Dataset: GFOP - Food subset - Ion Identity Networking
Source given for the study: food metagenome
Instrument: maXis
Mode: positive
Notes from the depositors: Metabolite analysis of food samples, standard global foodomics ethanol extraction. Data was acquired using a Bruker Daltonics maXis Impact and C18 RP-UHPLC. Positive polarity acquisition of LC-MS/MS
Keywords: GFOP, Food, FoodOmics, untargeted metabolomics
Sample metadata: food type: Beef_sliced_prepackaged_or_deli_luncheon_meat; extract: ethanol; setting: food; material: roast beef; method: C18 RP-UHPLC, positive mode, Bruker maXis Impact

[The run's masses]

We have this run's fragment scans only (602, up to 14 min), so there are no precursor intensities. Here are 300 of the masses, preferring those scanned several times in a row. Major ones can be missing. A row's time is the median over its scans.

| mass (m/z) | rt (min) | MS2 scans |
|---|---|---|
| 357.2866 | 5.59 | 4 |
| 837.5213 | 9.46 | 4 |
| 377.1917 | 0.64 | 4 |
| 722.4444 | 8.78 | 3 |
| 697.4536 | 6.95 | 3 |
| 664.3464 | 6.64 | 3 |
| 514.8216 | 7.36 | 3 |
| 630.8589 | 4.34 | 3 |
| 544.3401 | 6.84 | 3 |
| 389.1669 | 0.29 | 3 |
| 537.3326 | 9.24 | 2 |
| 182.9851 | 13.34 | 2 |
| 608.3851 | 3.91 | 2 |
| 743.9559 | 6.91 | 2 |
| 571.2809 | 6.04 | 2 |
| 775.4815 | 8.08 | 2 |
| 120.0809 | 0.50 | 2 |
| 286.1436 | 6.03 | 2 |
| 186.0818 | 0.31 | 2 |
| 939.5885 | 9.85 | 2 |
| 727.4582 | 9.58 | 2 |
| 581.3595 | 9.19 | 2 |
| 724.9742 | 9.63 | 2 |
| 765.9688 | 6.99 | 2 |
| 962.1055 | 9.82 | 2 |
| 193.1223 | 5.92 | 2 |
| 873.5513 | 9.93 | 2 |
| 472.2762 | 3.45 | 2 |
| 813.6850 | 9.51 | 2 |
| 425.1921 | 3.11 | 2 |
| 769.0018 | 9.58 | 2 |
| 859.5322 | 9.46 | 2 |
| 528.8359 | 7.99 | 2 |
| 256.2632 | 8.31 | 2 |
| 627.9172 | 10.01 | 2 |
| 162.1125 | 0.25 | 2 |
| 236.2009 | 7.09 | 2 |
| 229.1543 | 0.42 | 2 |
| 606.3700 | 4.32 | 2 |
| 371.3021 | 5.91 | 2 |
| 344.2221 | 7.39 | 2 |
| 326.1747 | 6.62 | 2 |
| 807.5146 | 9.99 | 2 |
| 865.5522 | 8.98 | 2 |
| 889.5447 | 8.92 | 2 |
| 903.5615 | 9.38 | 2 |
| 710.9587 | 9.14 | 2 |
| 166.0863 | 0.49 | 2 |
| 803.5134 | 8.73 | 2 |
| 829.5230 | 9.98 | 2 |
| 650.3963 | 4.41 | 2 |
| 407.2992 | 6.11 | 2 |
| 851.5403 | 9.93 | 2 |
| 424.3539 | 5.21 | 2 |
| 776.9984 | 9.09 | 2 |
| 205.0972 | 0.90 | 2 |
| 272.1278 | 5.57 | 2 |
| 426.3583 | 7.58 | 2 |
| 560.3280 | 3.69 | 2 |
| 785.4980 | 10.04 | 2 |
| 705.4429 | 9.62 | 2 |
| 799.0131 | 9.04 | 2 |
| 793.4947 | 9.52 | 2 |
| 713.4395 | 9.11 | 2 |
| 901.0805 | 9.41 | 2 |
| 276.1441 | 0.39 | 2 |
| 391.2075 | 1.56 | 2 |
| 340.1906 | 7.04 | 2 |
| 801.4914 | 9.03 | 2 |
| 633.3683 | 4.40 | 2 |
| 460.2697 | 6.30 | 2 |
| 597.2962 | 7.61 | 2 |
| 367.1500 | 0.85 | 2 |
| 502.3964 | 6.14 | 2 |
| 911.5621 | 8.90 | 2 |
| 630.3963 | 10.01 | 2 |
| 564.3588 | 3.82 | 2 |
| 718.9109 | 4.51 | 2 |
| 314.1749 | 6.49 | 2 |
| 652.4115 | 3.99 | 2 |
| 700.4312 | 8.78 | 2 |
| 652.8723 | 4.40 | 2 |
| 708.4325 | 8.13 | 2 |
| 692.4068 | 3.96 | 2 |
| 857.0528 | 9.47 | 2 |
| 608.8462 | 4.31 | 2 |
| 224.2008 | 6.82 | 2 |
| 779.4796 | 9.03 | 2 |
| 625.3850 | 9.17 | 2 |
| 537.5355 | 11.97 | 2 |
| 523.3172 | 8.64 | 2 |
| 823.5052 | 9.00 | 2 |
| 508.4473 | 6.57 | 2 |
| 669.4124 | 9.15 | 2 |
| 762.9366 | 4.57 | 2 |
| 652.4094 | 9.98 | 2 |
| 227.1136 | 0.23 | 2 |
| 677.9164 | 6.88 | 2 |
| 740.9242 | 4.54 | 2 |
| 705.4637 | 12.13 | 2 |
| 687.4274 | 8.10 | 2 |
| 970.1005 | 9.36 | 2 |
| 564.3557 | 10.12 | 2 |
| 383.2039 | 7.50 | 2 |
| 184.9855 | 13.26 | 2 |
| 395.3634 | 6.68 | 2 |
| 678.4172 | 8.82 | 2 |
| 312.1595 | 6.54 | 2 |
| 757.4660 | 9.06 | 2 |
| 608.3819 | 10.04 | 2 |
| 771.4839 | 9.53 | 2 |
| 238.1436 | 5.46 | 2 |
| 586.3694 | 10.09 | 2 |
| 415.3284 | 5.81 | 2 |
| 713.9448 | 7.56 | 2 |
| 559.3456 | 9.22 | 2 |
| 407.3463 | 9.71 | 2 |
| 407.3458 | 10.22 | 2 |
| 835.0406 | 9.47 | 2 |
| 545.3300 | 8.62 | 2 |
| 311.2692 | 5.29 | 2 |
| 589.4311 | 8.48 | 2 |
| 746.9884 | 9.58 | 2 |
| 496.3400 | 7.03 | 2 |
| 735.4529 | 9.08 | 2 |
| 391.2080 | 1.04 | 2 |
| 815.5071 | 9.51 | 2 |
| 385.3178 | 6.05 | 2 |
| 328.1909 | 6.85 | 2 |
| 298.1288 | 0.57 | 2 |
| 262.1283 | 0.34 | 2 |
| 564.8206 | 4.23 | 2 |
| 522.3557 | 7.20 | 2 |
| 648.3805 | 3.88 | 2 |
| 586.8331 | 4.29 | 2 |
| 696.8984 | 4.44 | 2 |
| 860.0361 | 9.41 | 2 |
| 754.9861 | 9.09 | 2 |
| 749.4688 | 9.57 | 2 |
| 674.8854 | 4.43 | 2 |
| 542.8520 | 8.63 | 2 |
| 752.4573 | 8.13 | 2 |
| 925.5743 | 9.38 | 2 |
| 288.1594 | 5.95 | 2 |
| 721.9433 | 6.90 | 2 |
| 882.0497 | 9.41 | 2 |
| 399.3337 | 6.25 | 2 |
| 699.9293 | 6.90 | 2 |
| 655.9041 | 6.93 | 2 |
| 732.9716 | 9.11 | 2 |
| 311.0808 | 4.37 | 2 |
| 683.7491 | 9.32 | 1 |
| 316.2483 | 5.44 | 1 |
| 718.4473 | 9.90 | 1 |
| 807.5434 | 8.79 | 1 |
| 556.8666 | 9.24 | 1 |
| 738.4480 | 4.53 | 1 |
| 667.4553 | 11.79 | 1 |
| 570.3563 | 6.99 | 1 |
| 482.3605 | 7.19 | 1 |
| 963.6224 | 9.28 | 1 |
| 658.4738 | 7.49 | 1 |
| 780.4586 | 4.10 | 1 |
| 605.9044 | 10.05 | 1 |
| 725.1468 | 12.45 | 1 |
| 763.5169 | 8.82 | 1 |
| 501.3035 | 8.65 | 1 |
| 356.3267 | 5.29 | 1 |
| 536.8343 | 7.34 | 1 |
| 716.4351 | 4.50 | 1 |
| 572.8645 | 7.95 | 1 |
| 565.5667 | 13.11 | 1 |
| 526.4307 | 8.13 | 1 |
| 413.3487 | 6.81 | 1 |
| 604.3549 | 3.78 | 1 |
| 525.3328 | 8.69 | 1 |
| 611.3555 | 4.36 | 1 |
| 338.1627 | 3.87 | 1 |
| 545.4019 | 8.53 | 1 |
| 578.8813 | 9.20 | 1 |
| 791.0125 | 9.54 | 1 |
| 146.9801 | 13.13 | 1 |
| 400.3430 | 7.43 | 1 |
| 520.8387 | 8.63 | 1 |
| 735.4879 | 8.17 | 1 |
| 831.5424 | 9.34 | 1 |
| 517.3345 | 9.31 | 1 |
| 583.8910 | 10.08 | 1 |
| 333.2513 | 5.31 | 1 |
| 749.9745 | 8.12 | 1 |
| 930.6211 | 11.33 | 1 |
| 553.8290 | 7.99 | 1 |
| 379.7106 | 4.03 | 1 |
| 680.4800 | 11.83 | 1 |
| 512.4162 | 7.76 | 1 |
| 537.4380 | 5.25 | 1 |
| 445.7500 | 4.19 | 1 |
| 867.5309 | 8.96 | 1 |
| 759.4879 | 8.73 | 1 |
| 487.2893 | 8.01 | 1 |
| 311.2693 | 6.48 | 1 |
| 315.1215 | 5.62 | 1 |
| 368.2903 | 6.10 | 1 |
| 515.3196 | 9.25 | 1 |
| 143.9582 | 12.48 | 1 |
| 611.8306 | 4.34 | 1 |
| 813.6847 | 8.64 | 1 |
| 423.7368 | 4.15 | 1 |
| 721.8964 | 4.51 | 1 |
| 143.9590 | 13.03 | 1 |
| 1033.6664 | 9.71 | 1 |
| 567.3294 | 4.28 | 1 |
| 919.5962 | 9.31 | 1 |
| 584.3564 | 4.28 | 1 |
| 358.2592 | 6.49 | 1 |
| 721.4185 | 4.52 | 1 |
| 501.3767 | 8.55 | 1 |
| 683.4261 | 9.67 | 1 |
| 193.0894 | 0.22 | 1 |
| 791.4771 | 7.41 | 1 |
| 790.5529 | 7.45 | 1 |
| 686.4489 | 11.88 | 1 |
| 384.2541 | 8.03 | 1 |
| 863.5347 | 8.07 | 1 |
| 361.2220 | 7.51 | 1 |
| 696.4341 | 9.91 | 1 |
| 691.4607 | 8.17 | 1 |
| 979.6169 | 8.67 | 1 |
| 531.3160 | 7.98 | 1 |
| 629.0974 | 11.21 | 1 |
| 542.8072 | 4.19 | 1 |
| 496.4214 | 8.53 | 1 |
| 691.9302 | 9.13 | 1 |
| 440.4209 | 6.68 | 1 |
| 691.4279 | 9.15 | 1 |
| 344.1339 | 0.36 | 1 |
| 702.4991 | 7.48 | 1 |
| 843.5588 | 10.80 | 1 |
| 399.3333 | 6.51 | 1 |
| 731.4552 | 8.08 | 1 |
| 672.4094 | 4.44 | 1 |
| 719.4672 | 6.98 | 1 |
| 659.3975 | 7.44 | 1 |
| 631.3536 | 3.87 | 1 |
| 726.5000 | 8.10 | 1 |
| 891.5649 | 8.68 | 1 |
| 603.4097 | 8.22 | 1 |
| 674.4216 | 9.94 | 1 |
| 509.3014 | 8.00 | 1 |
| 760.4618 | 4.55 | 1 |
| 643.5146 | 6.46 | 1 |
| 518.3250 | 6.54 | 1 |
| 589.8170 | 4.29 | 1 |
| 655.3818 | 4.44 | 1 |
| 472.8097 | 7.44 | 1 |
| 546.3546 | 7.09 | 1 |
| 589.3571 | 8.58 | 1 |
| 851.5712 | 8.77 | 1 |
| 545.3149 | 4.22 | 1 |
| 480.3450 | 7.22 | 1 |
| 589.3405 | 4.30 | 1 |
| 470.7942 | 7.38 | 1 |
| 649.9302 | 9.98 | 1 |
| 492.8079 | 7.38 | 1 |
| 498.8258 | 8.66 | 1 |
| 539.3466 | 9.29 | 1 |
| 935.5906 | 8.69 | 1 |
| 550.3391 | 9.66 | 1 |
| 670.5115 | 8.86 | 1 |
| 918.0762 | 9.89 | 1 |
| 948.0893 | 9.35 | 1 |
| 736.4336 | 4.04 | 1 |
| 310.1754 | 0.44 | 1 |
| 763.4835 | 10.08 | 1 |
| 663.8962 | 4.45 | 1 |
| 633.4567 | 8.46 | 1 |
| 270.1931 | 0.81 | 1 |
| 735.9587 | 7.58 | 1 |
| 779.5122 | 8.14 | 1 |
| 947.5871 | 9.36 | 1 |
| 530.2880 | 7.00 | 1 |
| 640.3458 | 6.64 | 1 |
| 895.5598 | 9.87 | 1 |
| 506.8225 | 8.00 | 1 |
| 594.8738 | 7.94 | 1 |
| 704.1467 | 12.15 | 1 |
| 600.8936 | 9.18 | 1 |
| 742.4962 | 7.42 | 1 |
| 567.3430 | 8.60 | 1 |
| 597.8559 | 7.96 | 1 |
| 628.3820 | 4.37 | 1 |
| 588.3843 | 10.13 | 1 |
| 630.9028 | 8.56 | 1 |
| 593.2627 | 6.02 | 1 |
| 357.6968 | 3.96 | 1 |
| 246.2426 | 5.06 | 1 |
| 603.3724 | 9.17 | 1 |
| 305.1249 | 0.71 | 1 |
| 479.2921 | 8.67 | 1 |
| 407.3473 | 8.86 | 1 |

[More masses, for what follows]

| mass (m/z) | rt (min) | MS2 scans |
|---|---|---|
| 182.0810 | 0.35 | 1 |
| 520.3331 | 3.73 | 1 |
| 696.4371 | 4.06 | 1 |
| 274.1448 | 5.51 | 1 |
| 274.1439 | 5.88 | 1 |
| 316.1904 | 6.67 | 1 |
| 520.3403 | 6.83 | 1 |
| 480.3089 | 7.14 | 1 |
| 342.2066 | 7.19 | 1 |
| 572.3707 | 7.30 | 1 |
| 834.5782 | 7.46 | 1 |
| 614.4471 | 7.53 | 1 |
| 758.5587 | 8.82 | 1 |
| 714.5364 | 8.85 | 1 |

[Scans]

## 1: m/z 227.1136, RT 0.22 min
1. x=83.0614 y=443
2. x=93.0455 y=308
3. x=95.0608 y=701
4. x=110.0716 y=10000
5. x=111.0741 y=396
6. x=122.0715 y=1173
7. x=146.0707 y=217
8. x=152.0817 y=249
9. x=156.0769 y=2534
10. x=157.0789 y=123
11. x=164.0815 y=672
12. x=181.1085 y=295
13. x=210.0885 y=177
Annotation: [M+H]+ of Carnosine (C9H14N4O3); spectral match. NCCC(O)=NC(Cc1cnc[nH]1)C(=O)O. (Peptidomimetics).
Peak assignments: 83.0614 C4H7N2+ (*Cc1cnc[nH]1); 93.0455 C5H5N2+; 95.0608 C5H7N2+; 110.0716 C5H8N3+ histidine immonium; 122.0715 C6H8N3+; 146.0707 C8H8N3+; 152.0817 C7H10N3O+ (C2H5NO2 lost); 156.0769 C6H10N3O2+ (C3H5NO lost); 164.0815 C8H10N3O+ (CH5NO2 lost); 181.1085 C8H13N4O+ (CH2O2 lost); 210.0885 C9H12N3O3+ (NH3 lost)

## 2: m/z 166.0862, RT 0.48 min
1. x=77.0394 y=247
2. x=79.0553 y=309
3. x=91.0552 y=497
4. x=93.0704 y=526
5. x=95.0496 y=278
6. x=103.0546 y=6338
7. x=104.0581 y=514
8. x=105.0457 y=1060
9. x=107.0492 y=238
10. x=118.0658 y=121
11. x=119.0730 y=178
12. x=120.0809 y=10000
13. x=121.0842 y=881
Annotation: [M+H]+, C9H11NO2, NC(Cc1ccccc1)C(=O)O, Phenylalanine [level 2]. Class: Carboxylic acids and derivatives.
Peak assignments: 79.0553 C6H7+ (*c1ccccc1); 91.0552 C7H7+ benzyl/tropylium; 93.0704 C7H9+ (*Cc1ccccc1); 95.0496 C6H7O+ (C3H5NO lost); 103.0546 C8H7+ (CH5NO2 lost); 118.0658 C8H8N+ (CH4O2 lost); 120.0809 C8H10N+ phenylalanine immonium

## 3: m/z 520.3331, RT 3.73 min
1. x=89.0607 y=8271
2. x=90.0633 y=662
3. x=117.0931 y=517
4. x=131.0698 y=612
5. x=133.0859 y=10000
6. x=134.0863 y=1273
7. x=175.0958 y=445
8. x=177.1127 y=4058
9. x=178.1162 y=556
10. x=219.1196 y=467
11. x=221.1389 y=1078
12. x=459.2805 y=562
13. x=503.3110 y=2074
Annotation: C22H46O12, seen as [M+NH4]+. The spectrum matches undecaethylene glycol, OCCOCCOCCOCCOCCOCCOCCOCCOCCOCCOCCO (MSI level 2). (Organooxygen compounds).
Peak assignments: 89.0607 C4H9O2+ (*CCOCCO); 131.0698 C6H11O3+; 175.0958 C8H15O4+; 177.1127 C8H17O4+ (*CCOCCOCCOCCO); 221.1389 C10H21O5+ (*CCOCCOCCOCCOCCO)

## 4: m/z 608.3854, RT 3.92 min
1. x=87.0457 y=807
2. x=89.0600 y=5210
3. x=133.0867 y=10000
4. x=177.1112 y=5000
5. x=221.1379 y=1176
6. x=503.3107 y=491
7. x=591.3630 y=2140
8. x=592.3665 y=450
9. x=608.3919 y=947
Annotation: [M+NH4]+ of C26H54O14: HO-PEG13-OH, OCCOCCOCCOCCOCCOCCOCCOCCOCCOCCOCCOCCOCCO. Estimated probability 0.94. Class: Organooxygen compounds.
Peak assignments: 89.0600 C4H9O2+ (*CCOCCO); 221.1379 C10H21O5+ (*CCOCCOCCOCCOCCO); 608.3919 precursor
Chance of each structure for C26H54O14 [M+NH4]+: HO-PEG13-OH, OCCOCCOCCOCCOCCOCCOCCOCCOCCOCCOCCOCCOCCO (0.94); something else (0.06)

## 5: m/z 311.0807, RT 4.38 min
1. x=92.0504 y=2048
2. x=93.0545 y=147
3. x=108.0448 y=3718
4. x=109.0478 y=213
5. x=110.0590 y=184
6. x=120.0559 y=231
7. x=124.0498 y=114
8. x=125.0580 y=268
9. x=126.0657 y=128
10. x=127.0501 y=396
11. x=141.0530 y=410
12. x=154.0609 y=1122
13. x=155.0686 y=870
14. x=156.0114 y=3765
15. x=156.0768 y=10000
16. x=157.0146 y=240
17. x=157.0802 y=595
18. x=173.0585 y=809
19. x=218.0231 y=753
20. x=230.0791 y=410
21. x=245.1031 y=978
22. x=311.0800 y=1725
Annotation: [M+H]+ of C12H14N4O4S, probably Sulfadimethoxine, COc1cc(NS(=O)(=O)c2ccc(N)cc2)nc(OC)n1. Estimated probability 0.79.
Peak assignments: 92.0504 C6H6N+ (*c1ccc(N)cc1); 108.0448 C6H6NO+; 154.0609 C6H8N3O2+ (*Nc1cc(OC)nc(OC)n1); 156.0114 C6H6NO2S+ (*S(=O)(=O)c1ccc(N)cc1); 156.0768 C6H10N3O2+ (*Nc1cc(OC)nc(OC)n1); 218.0231 C6H8N3O4S+ (*S(=O)(=O)Nc1cc(OC)nc(OC)n1); 245.1031 C12H13N4O2+ (H2O2S lost); 311.0800 precursor
Chance of each structure for C12H14N4O4S [M+H]+: Sulfadimethoxine, COc1cc(NS(=O)(=O)c2ccc(N)cc2)nc(OC)n1 (0.79); sulphamoprine, COc1cc(OC)nc(NS(=O)(=O)c2ccc(N)cc2)n1 (0.09); Sulfadoxine, COc1ncnc(NS(=O)(=O)c2ccc(N)cc2)c1OC (0.05); something else (0.07)

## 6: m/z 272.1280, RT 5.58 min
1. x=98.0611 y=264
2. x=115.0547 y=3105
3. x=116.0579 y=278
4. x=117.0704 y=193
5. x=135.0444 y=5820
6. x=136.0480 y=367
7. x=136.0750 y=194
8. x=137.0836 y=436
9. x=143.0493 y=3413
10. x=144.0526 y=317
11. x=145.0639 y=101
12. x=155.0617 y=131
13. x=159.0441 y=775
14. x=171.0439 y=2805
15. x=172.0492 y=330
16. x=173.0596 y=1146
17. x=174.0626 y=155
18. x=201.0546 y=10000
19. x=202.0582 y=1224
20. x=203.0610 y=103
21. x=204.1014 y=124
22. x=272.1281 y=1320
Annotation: Piperyline, C16H17NO3, [M+H]+, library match (level 2). SMILES O=C(C=CC=Cc1ccc2c(c1)OCO2)N1CCCC1. (Organoheterocyclic compounds / Benzodioxoles).
Peak assignments: 98.0611 C5H8NO+ (*C(=O)N1CCCC1); 115.0547 C9H7+; 117.0704 C9H9+; 135.0444 C8H7O2+; 136.0750 C8H10NO+; 143.0493 C10H7O+; 159.0441 C10H7O2+; 171.0439 C11H7O2+; 173.0596 C11H9O2+ (*C=CC=Cc1ccc2c(c1)OCO2); 201.0546 C12H9O3+ (*C(=O)C=CC=Cc1ccc2c(c1)OCO2); 272.1281 precursor

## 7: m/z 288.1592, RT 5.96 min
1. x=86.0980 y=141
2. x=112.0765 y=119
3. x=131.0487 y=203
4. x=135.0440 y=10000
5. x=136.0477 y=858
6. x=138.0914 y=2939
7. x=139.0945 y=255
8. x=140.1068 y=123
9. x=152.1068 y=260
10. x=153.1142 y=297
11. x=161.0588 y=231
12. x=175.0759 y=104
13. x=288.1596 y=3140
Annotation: Neutral formula C17H21NO3 ([M+H]+); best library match Piperanine, SMILES O=C(C=CCCc1ccc2c(c1)OCO2)N1CCCCC1. Compound class: Organoheterocyclic compounds / Benzodioxoles.
Peak assignments: 131.0487 C9H7O+; 135.0440 C8H7O2+ methylenedioxybenzyl or methoxybenzoyl; 138.0914 C8H12NO+ (*C=CC(=O)N1CCCCC1); 140.1068 C8H14NO+ (*C=CC(=O)N1CCCCC1); 152.1068 C9H14NO+ (*CC=CC(=O)N1CCCCC1); 175.0759 C11H11O2+ (*C=CCCc1ccc2c(c1)OCO2); 288.1596 precursor

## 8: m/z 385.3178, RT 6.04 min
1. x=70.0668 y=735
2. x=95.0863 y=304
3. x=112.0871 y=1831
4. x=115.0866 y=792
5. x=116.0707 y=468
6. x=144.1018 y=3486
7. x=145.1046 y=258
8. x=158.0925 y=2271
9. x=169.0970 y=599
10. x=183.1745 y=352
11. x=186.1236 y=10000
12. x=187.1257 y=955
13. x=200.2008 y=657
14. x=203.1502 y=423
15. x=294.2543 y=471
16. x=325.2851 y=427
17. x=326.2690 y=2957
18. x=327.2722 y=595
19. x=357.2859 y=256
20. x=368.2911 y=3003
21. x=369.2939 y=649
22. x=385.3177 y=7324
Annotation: Likely Ethyl lauroyl arginate, CCCCCCCCCCCC(=O)NC(CCCN=C(N)N)C(=O)OCC or a close isomer (C20H40N4O3, [M+H]+). Estimated probability 0.79. Class: Carboxylic acids and derivatives.
Peak assignments: 112.0871 C5H10N3+; 115.0866 C5H11N2O+; 116.0707 C5H10NO2+; 144.1018 C7H14NO2+; 158.0925 C6H12N3O2+; 169.0970 C8H13N2O2+; 186.1236 C8H16N3O2+; 200.2008 C12H26NO+; 203.1502 C8H19N4O2+; 294.2543 C17H32N3O+ (C3H9NO2 lost); 325.2851 C19H37N2O2+ (CH4N2O lost); 326.2690 C19H36NO3+ (CH5N3 lost); 368.2911 C20H38N3O3+ (NH3 lost); 385.3177 precursor

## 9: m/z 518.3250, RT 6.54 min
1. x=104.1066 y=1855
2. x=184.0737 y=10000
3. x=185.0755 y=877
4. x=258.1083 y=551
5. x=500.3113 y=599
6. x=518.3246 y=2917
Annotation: lysophosphatidylcholine; LPC 18:3; C26H48NO7P; [M+H]+.
Peak assignments: 104.1066 C5H14NO+; 184.0737 C5H15NO4P+; 518.3246 precursor

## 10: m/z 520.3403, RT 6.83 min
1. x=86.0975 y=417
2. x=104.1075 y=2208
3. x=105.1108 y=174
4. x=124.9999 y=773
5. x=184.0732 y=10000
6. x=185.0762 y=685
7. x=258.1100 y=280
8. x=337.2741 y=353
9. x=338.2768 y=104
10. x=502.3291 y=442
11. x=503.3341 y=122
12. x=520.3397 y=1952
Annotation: Level 3: LPC 18:2 | C26H50NO7P | [M+H]+.
Peak assignments: 86.0975 C5H12N+; 104.1075 C5H14NO+; 124.9999 C2H6O4P+; 184.0732 C5H15NO4P+; 502.3291 C26H49NO6P+ (H2O lost); 520.3397 precursor

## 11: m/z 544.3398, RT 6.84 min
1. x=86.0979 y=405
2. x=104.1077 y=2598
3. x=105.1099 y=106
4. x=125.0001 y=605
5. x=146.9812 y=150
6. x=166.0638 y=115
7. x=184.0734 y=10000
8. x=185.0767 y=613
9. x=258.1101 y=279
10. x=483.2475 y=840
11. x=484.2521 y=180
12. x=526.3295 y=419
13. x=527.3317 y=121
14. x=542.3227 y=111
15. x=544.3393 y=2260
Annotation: Lipid: LPC 20:4 (C28H50NO7P, [M+H]+). Double-bond position and branching are not determined.
Peak assignments: 104.1077 C5H14NO+; 125.0001 C2H6O4P+; 184.0734 C5H15NO4P+; 526.3295 C28H49NO6P+ (H2O lost); 544.3393 precursor

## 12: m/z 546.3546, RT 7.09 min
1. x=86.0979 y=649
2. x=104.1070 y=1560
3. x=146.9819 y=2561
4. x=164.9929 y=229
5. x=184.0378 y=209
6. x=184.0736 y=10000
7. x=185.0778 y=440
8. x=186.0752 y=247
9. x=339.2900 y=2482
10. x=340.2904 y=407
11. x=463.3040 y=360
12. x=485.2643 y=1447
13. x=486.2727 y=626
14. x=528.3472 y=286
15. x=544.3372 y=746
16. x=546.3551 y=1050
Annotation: Likely the lipid LPC 20:3 (C28H52NO7P, [M+H]+). Estimated probability 0.70.
Peak assignments: 104.1070 C5H14NO+; 184.0736 C5H15NO4P+; 339.2900 C21H39O3+; 546.3551 precursor

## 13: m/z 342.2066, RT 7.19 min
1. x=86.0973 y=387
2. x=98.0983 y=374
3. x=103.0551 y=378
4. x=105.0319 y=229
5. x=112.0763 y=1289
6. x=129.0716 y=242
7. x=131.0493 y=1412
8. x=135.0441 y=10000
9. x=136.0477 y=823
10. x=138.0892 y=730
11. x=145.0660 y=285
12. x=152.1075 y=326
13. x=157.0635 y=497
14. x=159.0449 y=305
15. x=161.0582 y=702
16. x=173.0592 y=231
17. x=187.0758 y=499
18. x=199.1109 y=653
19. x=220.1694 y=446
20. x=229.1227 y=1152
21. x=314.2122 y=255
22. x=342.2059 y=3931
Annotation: Level 2: Pipernonaline | C21H27NO3 | [M+H]+ | O=C(C=CCCCCC=Cc1ccc2c(c1)OCO2)N1CCCCC1.
Peak assignments: 86.0973 C5H12N+ (*N1CCCCC1); 103.0551 C8H7+; 112.0763 C6H10NO+ (*C(=O)N1CCCCC1); 131.0493 C9H7O+; 135.0441 C8H7O2+; 152.1075 C9H14NO+ (*CC=CC(=O)N1CCCCC1); 159.0449 C10H7O2+; 173.0592 C11H9O2+; 187.0758 C12H11O2+; 220.1694 C14H22NO+ (*C=CCCCCC=CC(=O)N1CCCCC1); 229.1227 C15H17O2+ (*C=CCCCCC=Cc1ccc2c(c1)OCO2); 314.2122 C20H28NO2+ (CO lost); 342.2059 precursor

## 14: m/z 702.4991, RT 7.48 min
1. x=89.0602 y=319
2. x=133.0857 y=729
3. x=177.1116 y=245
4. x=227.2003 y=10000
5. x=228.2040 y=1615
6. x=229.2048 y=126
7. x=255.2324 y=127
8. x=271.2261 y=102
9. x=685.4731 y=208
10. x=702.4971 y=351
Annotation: Likely CCCCCCCCCCCC(=O)OCCOCCOCCOCCOCCOCCOCCOCCOCCOCCOCCO or a close isomer (C34H68O13, [M+NH4]+). Estimated probability 0.76.
Peak assignments: 227.2003 C14H27O2+; 702.4971 precursor

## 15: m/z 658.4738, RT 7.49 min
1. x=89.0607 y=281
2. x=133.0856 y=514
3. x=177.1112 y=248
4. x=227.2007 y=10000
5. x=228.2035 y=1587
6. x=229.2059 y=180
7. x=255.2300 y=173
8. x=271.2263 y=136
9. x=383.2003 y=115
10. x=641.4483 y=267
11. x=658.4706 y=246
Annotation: Likely CCCCCCCCCCCC(=O)OCCOCCOCCOCCOCCOCCOCCOCCOCCOCCO or a close isomer (C32H64O12, [M+NH4]+). Estimated probability 0.75. Class: Fatty Acyls.
Peak assignments: 227.2007 C14H27O2+; 658.4706 precursor

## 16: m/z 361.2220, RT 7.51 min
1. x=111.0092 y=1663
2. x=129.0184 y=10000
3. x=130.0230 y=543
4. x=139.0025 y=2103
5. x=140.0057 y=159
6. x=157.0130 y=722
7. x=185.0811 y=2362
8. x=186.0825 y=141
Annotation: Level 2: Tributyl citrate | C18H32O7 | [M+H]+ | CCCCOC(=O)CC(O)(CC(=O)OCCCC)C(=O)OCCCC. (Organic acids and derivatives > Carboxylic acids and derivatives).
Peak assignments: 129.0184 C5H5O4+; 157.0130 C6H5O5+; 185.0811 C9H13O4+

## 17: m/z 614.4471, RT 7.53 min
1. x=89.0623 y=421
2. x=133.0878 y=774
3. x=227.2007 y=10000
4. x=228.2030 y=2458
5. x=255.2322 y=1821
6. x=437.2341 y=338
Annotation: Tentatively CCCCCCCCCCCC(=O)OCCOCCOCCOCCOCCOCCOCCOCCOCCO or a related isomer (C30H60O11, [M+NH4]+). Estimated probability 0.60. Class: Fatty Acyls.
Peak assignments: 227.2007 C14H27O2+; 255.2322 C16H31O2+

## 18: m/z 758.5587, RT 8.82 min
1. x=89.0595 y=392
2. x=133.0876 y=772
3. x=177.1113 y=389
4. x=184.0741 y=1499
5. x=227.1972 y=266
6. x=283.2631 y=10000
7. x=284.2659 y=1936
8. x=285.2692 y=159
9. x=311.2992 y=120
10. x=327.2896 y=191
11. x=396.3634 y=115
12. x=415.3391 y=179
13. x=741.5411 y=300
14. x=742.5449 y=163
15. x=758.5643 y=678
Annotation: Likely CCCCCCCCCCCCCCCC(=O)OCCOCCOCCOCCOCCOCCOCCOCCOCCOCCOCCO or a close isomer (C38H76O13, [M+NH4]+). Estimated probability 0.71. Class: Fatty Acyls.
Peak assignments: 283.2631 C18H35O2+; 758.5643 precursor

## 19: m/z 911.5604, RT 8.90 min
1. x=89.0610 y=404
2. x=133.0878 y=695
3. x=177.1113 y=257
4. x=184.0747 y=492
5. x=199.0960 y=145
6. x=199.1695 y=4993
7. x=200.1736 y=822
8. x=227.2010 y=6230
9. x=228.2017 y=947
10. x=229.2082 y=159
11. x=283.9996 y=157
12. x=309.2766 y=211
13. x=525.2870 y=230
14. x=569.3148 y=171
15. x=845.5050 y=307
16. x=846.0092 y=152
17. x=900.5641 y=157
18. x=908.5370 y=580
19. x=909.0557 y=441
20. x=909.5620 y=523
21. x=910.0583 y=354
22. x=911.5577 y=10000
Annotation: Likely the lipid PI 38:3 (C47H85O13P, [M+Na]+). This ion alone may not settle the call. Estimated probability 0.73.
Peak assignments: 199.1695 C12H23O2+; 227.2010 C14H27O2+; 911.5577 precursor

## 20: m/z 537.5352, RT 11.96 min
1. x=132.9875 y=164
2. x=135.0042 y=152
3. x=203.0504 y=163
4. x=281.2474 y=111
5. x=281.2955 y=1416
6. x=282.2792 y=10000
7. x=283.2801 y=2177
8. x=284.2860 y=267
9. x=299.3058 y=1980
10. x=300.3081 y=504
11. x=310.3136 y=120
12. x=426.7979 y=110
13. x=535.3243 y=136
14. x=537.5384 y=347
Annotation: Tentatively N-[2-(hexadecanoylamino)ethyl]hexadecanamide, CCCCCCCCCCCCCCCC(=O)NCCNC(=O)CCCCCCCCCCCCCCC or a related isomer (C34H68N2O2, [M+H]+). Estimated probability 0.68. Class: Fatty Acyls.
Peak assignments: 281.2955 C18H37N2+; 282.2792 C18H36NO+; 299.3058 C18H39N2O+; 537.5384 precursor

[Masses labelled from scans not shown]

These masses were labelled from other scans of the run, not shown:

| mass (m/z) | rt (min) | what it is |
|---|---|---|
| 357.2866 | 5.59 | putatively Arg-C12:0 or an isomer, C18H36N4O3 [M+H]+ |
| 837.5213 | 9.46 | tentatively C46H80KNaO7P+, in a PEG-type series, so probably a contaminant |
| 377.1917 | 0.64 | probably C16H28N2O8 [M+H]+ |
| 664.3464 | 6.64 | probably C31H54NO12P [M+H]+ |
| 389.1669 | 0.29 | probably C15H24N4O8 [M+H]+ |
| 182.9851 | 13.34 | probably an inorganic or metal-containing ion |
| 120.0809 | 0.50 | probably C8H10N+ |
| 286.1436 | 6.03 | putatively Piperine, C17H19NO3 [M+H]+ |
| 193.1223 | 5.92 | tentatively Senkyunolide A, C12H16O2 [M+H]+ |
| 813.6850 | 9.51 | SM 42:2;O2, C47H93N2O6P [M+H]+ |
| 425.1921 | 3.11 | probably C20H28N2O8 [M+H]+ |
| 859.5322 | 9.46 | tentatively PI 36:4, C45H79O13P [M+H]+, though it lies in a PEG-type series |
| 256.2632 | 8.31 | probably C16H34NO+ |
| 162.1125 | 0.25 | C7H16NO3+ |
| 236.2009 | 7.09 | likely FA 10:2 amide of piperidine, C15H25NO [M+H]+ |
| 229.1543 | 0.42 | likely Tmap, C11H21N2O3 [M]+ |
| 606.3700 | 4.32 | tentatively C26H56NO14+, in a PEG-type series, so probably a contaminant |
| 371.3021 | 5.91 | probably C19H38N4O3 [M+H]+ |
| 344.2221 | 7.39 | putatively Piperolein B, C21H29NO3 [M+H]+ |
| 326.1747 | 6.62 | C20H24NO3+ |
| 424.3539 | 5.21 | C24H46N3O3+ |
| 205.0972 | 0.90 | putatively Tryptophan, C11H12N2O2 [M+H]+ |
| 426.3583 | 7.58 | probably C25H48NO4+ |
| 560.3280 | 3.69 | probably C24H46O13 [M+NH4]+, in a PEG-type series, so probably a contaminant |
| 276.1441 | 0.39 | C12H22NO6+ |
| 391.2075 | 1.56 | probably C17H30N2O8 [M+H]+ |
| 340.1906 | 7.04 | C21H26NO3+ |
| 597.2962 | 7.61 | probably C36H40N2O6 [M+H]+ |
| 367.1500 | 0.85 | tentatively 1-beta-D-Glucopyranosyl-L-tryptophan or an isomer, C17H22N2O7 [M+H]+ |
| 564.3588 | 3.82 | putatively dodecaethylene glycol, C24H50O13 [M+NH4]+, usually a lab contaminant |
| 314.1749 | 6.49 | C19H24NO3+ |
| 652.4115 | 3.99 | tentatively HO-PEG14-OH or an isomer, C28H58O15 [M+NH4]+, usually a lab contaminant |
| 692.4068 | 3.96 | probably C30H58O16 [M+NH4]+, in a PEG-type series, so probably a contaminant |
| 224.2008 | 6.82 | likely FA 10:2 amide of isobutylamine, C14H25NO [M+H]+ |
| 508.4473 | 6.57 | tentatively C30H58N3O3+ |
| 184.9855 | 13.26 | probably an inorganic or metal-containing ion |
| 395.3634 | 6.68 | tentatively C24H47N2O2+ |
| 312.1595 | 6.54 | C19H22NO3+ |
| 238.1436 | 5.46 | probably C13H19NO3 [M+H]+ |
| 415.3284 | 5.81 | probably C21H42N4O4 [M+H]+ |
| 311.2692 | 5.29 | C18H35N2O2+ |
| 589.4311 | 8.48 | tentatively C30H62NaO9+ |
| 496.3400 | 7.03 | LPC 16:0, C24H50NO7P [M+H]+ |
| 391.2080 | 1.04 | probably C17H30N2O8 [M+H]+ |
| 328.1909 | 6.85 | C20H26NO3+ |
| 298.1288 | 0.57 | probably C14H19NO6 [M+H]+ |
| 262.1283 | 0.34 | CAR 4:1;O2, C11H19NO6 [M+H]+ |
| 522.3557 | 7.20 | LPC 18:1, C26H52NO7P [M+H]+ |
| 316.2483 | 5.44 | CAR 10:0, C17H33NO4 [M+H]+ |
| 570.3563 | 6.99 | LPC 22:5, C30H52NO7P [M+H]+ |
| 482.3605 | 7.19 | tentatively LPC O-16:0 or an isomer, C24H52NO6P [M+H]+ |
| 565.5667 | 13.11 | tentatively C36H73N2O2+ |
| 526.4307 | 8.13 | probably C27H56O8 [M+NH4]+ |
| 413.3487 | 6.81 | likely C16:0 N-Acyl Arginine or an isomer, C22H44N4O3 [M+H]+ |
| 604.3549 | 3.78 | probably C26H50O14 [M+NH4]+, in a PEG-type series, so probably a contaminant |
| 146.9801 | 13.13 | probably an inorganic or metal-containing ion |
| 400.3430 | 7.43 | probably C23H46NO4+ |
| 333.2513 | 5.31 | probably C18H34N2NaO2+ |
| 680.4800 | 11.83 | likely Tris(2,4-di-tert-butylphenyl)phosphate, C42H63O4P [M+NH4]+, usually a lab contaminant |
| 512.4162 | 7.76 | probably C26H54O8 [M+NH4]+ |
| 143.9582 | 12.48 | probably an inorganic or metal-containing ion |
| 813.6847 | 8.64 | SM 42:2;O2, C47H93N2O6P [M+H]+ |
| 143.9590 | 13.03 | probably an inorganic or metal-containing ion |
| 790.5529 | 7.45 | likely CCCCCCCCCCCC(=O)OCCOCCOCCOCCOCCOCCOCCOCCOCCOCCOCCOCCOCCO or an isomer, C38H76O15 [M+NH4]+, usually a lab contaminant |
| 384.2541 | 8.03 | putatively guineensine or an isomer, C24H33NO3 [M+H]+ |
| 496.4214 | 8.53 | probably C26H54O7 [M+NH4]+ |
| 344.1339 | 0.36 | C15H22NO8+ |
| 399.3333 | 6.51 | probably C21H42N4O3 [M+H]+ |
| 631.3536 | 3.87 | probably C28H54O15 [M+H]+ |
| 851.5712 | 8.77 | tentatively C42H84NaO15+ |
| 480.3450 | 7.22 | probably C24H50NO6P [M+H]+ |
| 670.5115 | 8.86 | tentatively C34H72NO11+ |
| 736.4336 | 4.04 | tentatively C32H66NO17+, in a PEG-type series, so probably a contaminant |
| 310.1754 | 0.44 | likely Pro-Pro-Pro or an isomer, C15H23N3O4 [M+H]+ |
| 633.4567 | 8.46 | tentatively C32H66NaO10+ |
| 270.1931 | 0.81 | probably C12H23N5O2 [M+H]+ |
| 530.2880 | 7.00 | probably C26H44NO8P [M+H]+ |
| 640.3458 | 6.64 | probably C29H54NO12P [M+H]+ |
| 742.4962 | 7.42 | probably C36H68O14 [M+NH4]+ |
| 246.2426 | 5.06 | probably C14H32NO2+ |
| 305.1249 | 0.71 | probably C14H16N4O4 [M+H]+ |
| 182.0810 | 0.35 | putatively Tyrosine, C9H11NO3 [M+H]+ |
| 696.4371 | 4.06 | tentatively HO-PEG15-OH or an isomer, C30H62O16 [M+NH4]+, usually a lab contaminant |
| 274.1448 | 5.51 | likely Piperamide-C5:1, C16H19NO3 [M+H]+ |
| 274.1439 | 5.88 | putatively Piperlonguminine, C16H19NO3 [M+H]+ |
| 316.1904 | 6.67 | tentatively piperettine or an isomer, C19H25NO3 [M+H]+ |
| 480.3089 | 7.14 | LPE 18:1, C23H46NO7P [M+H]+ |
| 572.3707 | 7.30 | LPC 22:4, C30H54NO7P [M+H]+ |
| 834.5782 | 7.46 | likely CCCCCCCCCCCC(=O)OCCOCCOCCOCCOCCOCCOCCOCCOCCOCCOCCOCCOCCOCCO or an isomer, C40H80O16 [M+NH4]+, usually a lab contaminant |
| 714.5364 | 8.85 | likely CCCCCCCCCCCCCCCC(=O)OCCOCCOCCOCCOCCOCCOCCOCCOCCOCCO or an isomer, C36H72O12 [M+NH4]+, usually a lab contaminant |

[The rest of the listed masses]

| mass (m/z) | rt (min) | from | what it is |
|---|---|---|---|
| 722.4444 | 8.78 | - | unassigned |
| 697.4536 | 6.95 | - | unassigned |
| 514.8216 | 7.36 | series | probably an ethoxylated polymer, one of a series with steps of C2H4O |
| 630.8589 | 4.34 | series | probably an ethoxylated polymer, one of a series with steps of C2H4O |
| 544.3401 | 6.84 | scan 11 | LPC 20:4, C28H50NO7P [M+H]+ |
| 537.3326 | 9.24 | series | probably an ethoxylated polymer, one of a series with steps of C2H4O |
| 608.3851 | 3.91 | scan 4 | HO-PEG13-OH, C26H54O14 [M+NH4]+, usually a lab contaminant |
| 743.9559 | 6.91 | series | probably an ethoxylated polymer, one of a series with steps of C2H4O |
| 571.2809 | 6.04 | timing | probably [2M+H]+ of the molecule that gives 286.1436 (putatively Piperine) |
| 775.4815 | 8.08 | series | probably an ethoxylated polymer, one of a series with steps of C2H4O |
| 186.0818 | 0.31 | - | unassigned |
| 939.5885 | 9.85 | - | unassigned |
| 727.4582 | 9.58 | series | probably an ethoxylated polymer, one of a series with steps of C2H4O |
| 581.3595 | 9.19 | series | probably an ethoxylated polymer, one of a series with steps of C2H4O |
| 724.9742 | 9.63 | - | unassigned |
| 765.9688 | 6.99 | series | probably an ethoxylated polymer, one of a series with steps of C2H4O |
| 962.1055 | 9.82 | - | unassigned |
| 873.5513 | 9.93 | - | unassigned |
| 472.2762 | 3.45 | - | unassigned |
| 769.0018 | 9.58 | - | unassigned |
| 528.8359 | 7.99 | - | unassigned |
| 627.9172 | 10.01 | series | probably an ethoxylated polymer, one of a series with steps of C2H4O |
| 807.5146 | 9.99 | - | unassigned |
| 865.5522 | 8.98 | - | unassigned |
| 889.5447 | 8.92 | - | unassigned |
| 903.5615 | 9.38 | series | probably an ethoxylated polymer, one of a series with steps of C2H4O |
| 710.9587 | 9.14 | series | probably an ethoxylated polymer, one of a series with steps of C2H4O |
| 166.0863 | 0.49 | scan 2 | putatively Phenylalanine, C9H11NO2 [M+H]+ |
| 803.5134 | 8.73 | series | probably an ethoxylated polymer, one of a series with steps of C2H4O |
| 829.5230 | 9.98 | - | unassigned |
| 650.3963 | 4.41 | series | probably an ethoxylated polymer, one of a series with steps of C2H4O |
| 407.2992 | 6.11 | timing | probably [M+Na]+ of the molecule that gives 385.3178 (likely Ethyl lauroyl arginate or an isomer) |
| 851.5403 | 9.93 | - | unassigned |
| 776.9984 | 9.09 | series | probably an ethoxylated polymer, one of a series with steps of C2H4O |
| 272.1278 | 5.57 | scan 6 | putatively Piperyline, C16H17NO3 [M+H]+ |
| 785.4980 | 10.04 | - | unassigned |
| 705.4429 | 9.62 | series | probably an ethoxylated polymer, one of a series with steps of C2H4O |
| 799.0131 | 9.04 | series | probably an ethoxylated polymer, one of a series with steps of C2H4O |
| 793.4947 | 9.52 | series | probably an ethoxylated polymer, one of a series with steps of C2H4O |
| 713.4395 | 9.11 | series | probably an ethoxylated polymer, one of a series with steps of C2H4O |
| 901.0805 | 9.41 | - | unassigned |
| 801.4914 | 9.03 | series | probably an ethoxylated polymer, one of a series with steps of C2H4O |
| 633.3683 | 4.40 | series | probably an ethoxylated polymer, one of a series with steps of C2H4O |
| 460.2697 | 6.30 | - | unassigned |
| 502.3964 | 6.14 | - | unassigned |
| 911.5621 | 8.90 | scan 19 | likely PI 38:3, C47H85O13P [M+Na]+ |
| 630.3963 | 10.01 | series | probably an ethoxylated polymer, one of a series with steps of C2H4O |
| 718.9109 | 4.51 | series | probably an ethoxylated polymer, one of a series with steps of C2H4O |
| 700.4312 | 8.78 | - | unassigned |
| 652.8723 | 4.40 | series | probably an ethoxylated polymer, one of a series with steps of C2H4O |
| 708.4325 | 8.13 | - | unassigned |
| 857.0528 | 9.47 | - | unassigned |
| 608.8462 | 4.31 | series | probably an ethoxylated polymer, one of a series with steps of C2H4O |
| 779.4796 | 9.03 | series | probably an ethoxylated polymer, one of a series with steps of C2H4O |
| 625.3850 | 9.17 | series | probably an ethoxylated polymer, one of a series with steps of C2H4O |
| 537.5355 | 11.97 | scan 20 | tentatively N-[2-(hexadecanoylamino)ethyl]hexadecanamide or an isomer, C34H68N2O2 [M+H]+, usually a lab contaminant |
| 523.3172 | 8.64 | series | probably an ethoxylated polymer, one of a series with steps of C2H4O |
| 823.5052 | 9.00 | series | probably an ethoxylated polymer, one of a series with steps of C2H4O |
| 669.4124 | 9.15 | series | probably an ethoxylated polymer, one of a series with steps of C2H4O |
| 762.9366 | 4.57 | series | probably an ethoxylated polymer, one of a series with steps of C2H4O |
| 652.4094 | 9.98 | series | probably an ethoxylated polymer, one of a series with steps of C2H4O |
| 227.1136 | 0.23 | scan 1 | putatively Carnosine, C9H14N4O3 [M+H]+ |
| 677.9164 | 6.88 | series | probably an ethoxylated polymer, one of a series with steps of C2H4O |
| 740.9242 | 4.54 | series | probably an ethoxylated polymer, one of a series with steps of C2H4O |
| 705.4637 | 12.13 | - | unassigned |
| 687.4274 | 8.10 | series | probably an ethoxylated polymer, one of a series with steps of C2H4O |
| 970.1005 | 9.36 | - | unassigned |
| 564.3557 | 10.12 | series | probably an ethoxylated polymer, one of a series with steps of C2H4O |
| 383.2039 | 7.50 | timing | probably [M+Na]+ of the molecule that gives 361.2220 (putatively Tributyl citrate), usually a lab contaminant |
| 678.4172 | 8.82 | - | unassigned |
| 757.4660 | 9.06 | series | probably an ethoxylated polymer, one of a series with steps of C2H4O |
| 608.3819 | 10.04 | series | probably an ethoxylated polymer, one of a series with steps of C2H4O |
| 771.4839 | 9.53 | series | probably an ethoxylated polymer, one of a series with steps of C2H4O |
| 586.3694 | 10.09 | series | probably an ethoxylated polymer, one of a series with steps of C2H4O |
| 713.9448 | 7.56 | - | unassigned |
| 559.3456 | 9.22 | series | probably an ethoxylated polymer, one of a series with steps of C2H4O |
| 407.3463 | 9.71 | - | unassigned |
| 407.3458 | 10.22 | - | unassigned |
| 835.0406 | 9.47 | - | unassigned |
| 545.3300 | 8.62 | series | probably an ethoxylated polymer, one of a series with steps of C2H4O |
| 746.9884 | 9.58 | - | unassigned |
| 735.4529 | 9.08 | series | probably an ethoxylated polymer, one of a series with steps of C2H4O |
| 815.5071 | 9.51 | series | probably an ethoxylated polymer, one of a series with steps of C2H4O |
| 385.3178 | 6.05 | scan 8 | likely Ethyl lauroyl arginate or an isomer, C20H40N4O3 [M+H]+ |
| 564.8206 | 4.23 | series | probably an ethoxylated polymer, one of a series with steps of C2H4O |
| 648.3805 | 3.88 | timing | probably [M+NH4]+ of the molecule that gives 631.3536 (C28H54O15) |
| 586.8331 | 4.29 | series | probably an ethoxylated polymer, one of a series with steps of C2H4O |
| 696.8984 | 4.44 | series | probably an ethoxylated polymer, one of a series with steps of C2H4O |
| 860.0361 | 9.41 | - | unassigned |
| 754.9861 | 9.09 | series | probably an ethoxylated polymer, one of a series with steps of C2H4O |
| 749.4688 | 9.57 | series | probably an ethoxylated polymer, one of a series with steps of C2H4O |
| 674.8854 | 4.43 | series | probably an ethoxylated polymer, one of a series with steps of C2H4O |
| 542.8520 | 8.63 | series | probably an ethoxylated polymer, one of a series with steps of C2H4O |
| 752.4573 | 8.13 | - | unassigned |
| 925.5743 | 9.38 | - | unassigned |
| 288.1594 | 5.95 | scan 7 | putatively Piperanine, C17H21NO3 [M+H]+ |
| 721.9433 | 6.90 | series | probably an ethoxylated polymer, one of a series with steps of C2H4O |
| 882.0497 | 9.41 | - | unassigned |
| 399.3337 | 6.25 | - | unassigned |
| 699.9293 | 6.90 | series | probably an ethoxylated polymer, one of a series with steps of C2H4O |
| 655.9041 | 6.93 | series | probably an ethoxylated polymer, one of a series with steps of C2H4O |
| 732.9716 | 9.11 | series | probably an ethoxylated polymer, one of a series with steps of C2H4O |
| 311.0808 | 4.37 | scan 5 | likely Sulfadimethoxine, C12H14N4O4S [M+H]+, often an added standard |
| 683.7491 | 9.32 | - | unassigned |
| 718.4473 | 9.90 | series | probably an ethoxylated polymer, one of a series with steps of C2H4O |
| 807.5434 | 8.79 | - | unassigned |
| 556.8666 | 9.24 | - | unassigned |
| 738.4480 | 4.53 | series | probably an ethoxylated polymer, one of a series with steps of C2H4O |
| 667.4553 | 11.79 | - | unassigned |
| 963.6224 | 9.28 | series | probably an ethoxylated polymer, one of a series with steps of C2H4O |
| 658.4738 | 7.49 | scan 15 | likely CCCCCCCCCCCC(=O)OCCOCCOCCOCCOCCOCCOCCOCCOCCOCCO or an isomer, C32H64O12 [M+NH4]+, usually a lab contaminant |
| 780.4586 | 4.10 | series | probably an ethoxylated polymer, one of a series with steps of C2H4O |
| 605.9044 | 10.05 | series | probably an ethoxylated polymer, one of a series with steps of C2H4O |
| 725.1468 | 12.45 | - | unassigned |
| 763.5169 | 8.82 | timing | probably [M+Na]+ of the molecule that gives 758.5587 (C38H76O13), usually a lab contaminant |
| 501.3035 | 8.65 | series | probably an ethoxylated polymer, one of a series with steps of C2H4O |
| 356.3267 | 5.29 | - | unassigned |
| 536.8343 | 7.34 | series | probably an ethoxylated polymer, one of a series with steps of C2H4O |
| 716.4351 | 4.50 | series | probably an ethoxylated polymer, one of a series with steps of C2H4O |
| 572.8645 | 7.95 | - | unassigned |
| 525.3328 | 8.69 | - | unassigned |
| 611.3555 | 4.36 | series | probably an ethoxylated polymer, one of a series with steps of C2H4O |
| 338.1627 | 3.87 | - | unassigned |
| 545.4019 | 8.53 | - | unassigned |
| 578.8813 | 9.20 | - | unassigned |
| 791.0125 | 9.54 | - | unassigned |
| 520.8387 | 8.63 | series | probably an ethoxylated polymer, one of a series with steps of C2H4O |
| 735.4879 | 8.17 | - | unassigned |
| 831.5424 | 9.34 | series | probably an ethoxylated polymer, one of a series with steps of C2H4O |
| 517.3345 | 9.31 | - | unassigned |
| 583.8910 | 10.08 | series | probably an ethoxylated polymer, one of a series with steps of C2H4O |
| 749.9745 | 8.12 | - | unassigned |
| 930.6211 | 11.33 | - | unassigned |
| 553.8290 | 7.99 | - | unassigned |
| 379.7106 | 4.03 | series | probably an ethoxylated polymer, one of a series with steps of C2H4O |
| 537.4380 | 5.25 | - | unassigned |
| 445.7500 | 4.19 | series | probably an ethoxylated polymer, one of a series with steps of C2H4O |
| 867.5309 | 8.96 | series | probably an ethoxylated polymer, one of a series with steps of C2H4O |
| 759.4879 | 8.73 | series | probably an ethoxylated polymer, one of a series with steps of C2H4O |
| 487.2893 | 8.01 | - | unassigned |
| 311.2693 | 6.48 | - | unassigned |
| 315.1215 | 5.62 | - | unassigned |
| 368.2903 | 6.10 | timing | probably [M+H-NH3]+ of the molecule that gives 385.3178 (likely Ethyl lauroyl arginate or an isomer) |
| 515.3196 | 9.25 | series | probably an ethoxylated polymer, one of a series with steps of C2H4O |
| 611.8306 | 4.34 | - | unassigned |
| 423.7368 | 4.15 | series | probably an ethoxylated polymer, one of a series with steps of C2H4O |
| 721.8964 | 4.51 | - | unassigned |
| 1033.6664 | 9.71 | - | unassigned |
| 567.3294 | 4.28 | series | probably an ethoxylated polymer, one of a series with steps of C2H4O |
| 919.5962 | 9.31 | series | probably an ethoxylated polymer, one of a series with steps of C2H4O |
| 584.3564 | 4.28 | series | probably an ethoxylated polymer, one of a series with steps of C2H4O |
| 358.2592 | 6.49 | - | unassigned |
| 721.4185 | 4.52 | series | probably an ethoxylated polymer, one of a series with steps of C2H4O |
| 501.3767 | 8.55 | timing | probably [M+Na]+ of the molecule that gives 496.4214 (C26H54O7) |
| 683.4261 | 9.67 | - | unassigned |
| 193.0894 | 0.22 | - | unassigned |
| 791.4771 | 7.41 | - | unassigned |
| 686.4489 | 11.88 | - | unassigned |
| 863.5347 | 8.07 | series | probably an ethoxylated polymer, one of a series with steps of C2H4O |
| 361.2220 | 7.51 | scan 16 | putatively Tributyl citrate, C18H32O7 [M+H]+, usually a lab contaminant |
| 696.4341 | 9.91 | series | probably an ethoxylated polymer, one of a series with steps of C2H4O |
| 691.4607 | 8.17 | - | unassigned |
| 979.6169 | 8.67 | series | probably an ethoxylated polymer, one of a series with steps of C2H4O |
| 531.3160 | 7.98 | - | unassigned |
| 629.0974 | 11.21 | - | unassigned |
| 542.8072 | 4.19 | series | probably an ethoxylated polymer, one of a series with steps of C2H4O |
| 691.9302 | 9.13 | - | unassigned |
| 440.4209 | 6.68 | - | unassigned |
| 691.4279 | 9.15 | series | probably an ethoxylated polymer, one of a series with steps of C2H4O |
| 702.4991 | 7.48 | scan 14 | likely CCCCCCCCCCCC(=O)OCCOCCOCCOCCOCCOCCOCCOCCOCCOCCOCCO or an isomer, C34H68O13 [M+NH4]+, usually a lab contaminant |
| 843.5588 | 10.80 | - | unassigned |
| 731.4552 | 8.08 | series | probably an ethoxylated polymer, one of a series with steps of C2H4O |
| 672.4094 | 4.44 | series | probably an ethoxylated polymer, one of a series with steps of C2H4O |
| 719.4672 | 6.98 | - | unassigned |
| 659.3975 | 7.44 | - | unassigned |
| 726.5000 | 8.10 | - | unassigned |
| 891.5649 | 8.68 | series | probably an ethoxylated polymer, one of a series with steps of C2H4O |
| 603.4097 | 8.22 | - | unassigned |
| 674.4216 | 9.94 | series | probably an ethoxylated polymer, one of a series with steps of C2H4O |
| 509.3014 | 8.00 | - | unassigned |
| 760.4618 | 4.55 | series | probably an ethoxylated polymer, one of a series with steps of C2H4O |
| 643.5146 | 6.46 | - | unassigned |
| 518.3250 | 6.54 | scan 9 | LPC 18:3, C26H48NO7P [M+H]+ |
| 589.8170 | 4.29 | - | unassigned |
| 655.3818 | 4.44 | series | probably an ethoxylated polymer, one of a series with steps of C2H4O |
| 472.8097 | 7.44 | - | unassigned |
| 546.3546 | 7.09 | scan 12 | likely LPC 20:3, C28H52NO7P [M+H]+ |
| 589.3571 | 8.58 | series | probably an ethoxylated polymer, one of a series with steps of C2H4O |
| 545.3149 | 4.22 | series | probably an ethoxylated polymer, one of a series with steps of C2H4O |
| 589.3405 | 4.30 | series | probably an ethoxylated polymer, one of a series with steps of C2H4O |
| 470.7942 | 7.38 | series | probably an ethoxylated polymer, one of a series with steps of C2H4O |
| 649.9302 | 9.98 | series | probably an ethoxylated polymer, one of a series with steps of C2H4O |
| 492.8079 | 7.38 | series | probably an ethoxylated polymer, one of a series with steps of C2H4O |
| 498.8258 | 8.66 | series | probably an ethoxylated polymer, one of a series with steps of C2H4O |
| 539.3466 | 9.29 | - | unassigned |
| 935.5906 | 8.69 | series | probably an ethoxylated polymer, one of a series with steps of C2H4O |
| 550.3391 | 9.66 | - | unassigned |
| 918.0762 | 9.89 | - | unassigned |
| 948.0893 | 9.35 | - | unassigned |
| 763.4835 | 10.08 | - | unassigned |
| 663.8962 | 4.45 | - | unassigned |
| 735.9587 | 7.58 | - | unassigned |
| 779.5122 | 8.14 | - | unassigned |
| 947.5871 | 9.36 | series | probably an ethoxylated polymer, one of a series with steps of C2H4O |
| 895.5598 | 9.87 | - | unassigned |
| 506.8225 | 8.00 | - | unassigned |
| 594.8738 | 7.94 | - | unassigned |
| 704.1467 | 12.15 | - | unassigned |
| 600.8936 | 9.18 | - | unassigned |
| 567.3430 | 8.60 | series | probably an ethoxylated polymer, one of a series with steps of C2H4O |
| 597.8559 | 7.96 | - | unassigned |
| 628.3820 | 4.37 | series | probably an ethoxylated polymer, one of a series with steps of C2H4O |
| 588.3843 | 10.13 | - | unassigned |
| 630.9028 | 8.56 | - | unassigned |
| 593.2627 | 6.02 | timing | probably [2M+Na]+ of the molecule that gives 286.1436 (putatively Piperine) |
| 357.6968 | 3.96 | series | probably an ethoxylated polymer, one of a series with steps of C2H4O |
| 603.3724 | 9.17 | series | probably an ethoxylated polymer, one of a series with steps of C2H4O |
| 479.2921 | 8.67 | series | probably an ethoxylated polymer, one of a series with steps of C2H4O |
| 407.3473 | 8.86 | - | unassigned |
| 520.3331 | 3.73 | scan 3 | putatively undecaethylene glycol, C22H46O12 [M+NH4]+, usually a lab contaminant |
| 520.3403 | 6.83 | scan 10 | LPC 18:2, C26H50NO7P [M+H]+ |
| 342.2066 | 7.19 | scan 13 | putatively Pipernonaline, C21H27NO3 [M+H]+ |
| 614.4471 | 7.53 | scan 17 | tentatively CCCCCCCCCCCC(=O)OCCOCCOCCOCCOCCOCCOCCOCCOCCO or an isomer, C30H60O11 [M+NH4]+, usually a lab contaminant |
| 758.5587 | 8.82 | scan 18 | likely CCCCCCCCCCCCCCCC(=O)OCCOCCOCCOCCOCCOCCOCCOCCOCCOCCOCCO or an isomer, C38H76O13 [M+NH4]+, usually a lab contaminant |

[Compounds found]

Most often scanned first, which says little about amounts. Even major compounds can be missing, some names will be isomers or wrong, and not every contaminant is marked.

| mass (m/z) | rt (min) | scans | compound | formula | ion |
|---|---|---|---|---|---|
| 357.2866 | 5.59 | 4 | putatively Arg-C12:0 or an isomer | C18H36N4O3 | [M+H]+ |
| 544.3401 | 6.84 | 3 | LPC 20:4 | C28H50NO7P | [M+H]+ |
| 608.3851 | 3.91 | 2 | HO-PEG13-OH, usually a lab contaminant | C26H54O14 | [M+NH4]+ |
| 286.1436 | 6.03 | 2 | putatively Piperine | C17H19NO3 | [M+H]+ |
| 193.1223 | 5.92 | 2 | tentatively Senkyunolide A | C12H16O2 | [M+H]+ |
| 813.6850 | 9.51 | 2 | SM 42:2;O2 | C47H93N2O6P | [M+H]+ |
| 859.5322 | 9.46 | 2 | tentatively PI 36:4 | C45H79O13P | [M+H]+ |
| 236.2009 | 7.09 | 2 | likely FA 10:2 amide of piperidine | C15H25NO | [M+H]+ |
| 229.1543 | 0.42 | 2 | likely Tmap | C11H21N2O3 | [M]+ |
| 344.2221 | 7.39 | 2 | putatively Piperolein B | C21H29NO3 | [M+H]+ |
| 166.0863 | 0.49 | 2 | putatively Phenylalanine | C9H11NO2 | [M+H]+ |
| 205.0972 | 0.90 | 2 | putatively Tryptophan | C11H12N2O2 | [M+H]+ |
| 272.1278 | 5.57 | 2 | putatively Piperyline | C16H17NO3 | [M+H]+ |
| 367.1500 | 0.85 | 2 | tentatively 1-beta-D-Glucopyranosyl-L-tryptophan or an isomer | C17H22N2O7 | [M+H]+ |
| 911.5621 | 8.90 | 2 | likely PI 38:3 | C47H85O13P | [M+Na]+ |
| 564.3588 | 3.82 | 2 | putatively dodecaethylene glycol, usually a lab contaminant | C24H50O13 | [M+NH4]+ |
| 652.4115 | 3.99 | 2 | tentatively HO-PEG14-OH or an isomer, usually a lab contaminant | C28H58O15 | [M+NH4]+ |
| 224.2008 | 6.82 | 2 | likely FA 10:2 amide of isobutylamine | C14H25NO | [M+H]+ |
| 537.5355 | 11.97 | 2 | tentatively N-[2-(hexadecanoylamino)ethyl]hexadecanamide or an isomer, usually a lab contaminant | C34H68N2O2 | [M+H]+ |
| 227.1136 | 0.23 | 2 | putatively Carnosine | C9H14N4O3 | [M+H]+ |
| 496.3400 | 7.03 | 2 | LPC 16:0 | C24H50NO7P | [M+H]+ |
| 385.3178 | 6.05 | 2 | likely Ethyl lauroyl arginate or an isomer | C20H40N4O3 | [M+H]+ |
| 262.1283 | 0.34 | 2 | CAR 4:1;O2 | C11H19NO6 | [M+H]+ |
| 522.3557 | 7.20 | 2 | LPC 18:1 | C26H52NO7P | [M+H]+ |
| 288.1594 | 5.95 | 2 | putatively Piperanine | C17H21NO3 | [M+H]+ |
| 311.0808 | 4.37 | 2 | likely Sulfadimethoxine, often an added standard | C12H14N4O4S | [M+H]+ |
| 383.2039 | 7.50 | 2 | putatively Tributyl citrate, usually a lab contaminant | C18H32O7 | probably [M+Na]+ |
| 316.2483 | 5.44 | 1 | CAR 10:0 | C17H33NO4 | [M+H]+ |
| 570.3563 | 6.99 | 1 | LPC 22:5 | C30H52NO7P | [M+H]+ |
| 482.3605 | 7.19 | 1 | tentatively LPC O-16:0 or an isomer | C24H52NO6P | [M+H]+ |
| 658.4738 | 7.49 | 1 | likely CCCCCCCCCCCC(=O)OCCOCCOCCOCCOCCOCCOCCOCCOCCOCCO or an isomer, usually a lab contaminant | C32H64O12 | [M+NH4]+ |
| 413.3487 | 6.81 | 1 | likely C16:0 N-Acyl Arginine or an isomer | C22H44N4O3 | [M+H]+ |
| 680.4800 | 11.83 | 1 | likely Tris(2,4-di-tert-butylphenyl)phosphate, usually a lab contaminant | C42H63O4P | [M+NH4]+ |
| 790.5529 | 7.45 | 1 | likely CCCCCCCCCCCC(=O)OCCOCCOCCOCCOCCOCCOCCOCCOCCOCCOCCOCCOCCO or an isomer, usually a lab contaminant | C38H76O15 | [M+NH4]+ |
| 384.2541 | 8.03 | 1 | putatively guineensine or an isomer | C24H33NO3 | [M+H]+ |
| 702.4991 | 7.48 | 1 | likely CCCCCCCCCCCC(=O)OCCOCCOCCOCCOCCOCCOCCOCCOCCOCCOCCO or an isomer, usually a lab contaminant | C34H68O13 | [M+NH4]+ |
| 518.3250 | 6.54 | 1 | LPC 18:3 | C26H48NO7P | [M+H]+ |
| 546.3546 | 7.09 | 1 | likely LPC 20:3 | C28H52NO7P | [M+H]+ |
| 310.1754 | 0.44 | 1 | likely Pro-Pro-Pro or an isomer | C15H23N3O4 | [M+H]+ |
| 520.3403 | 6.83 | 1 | LPC 18:2 | C26H50NO7P | [M+H]+ |
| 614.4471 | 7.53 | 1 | tentatively CCCCCCCCCCCC(=O)OCCOCCOCCOCCOCCOCCOCCOCCOCCO or an isomer, usually a lab contaminant | C30H60O11 | [M+NH4]+ |
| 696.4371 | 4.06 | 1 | tentatively HO-PEG15-OH or an isomer, usually a lab contaminant | C30H62O16 | [M+NH4]+ |
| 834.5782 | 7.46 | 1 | likely CCCCCCCCCCCC(=O)OCCOCCOCCOCCOCCOCCOCCOCCOCCOCCOCCOCCOCCOCCO or an isomer, usually a lab contaminant | C40H80O16 | [M+NH4]+ |
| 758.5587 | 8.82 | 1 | likely CCCCCCCCCCCCCCCC(=O)OCCOCCOCCOCCOCCOCCOCCOCCOCCOCCOCCO or an isomer, usually a lab contaminant | C38H76O13 | [M+NH4]+ |
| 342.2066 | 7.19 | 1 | putatively Pipernonaline | C21H27NO3 | [M+H]+ |
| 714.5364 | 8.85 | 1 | likely CCCCCCCCCCCCCCCC(=O)OCCOCCOCCOCCOCCOCCOCCOCCOCCOCCO or an isomer, usually a lab contaminant | C36H72O12 | [M+NH4]+ |
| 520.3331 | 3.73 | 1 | putatively undecaethylene glycol, usually a lab contaminant | C22H46O12 | [M+NH4]+ |
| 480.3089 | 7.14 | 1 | LPE 18:1 | C23H46NO7P | [M+H]+ |
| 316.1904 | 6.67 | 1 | tentatively piperettine or an isomer | C19H25NO3 | [M+H]+ |
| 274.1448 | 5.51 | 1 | likely Piperamide-C5:1 | C16H19NO3 | [M+H]+ |
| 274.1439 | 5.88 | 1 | putatively Piperlonguminine | C16H19NO3 | [M+H]+ |
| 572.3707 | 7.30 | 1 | LPC 22:4 | C30H54NO7P | [M+H]+ |
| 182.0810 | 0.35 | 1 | putatively Tyrosine | C9H11NO3 | [M+H]+ |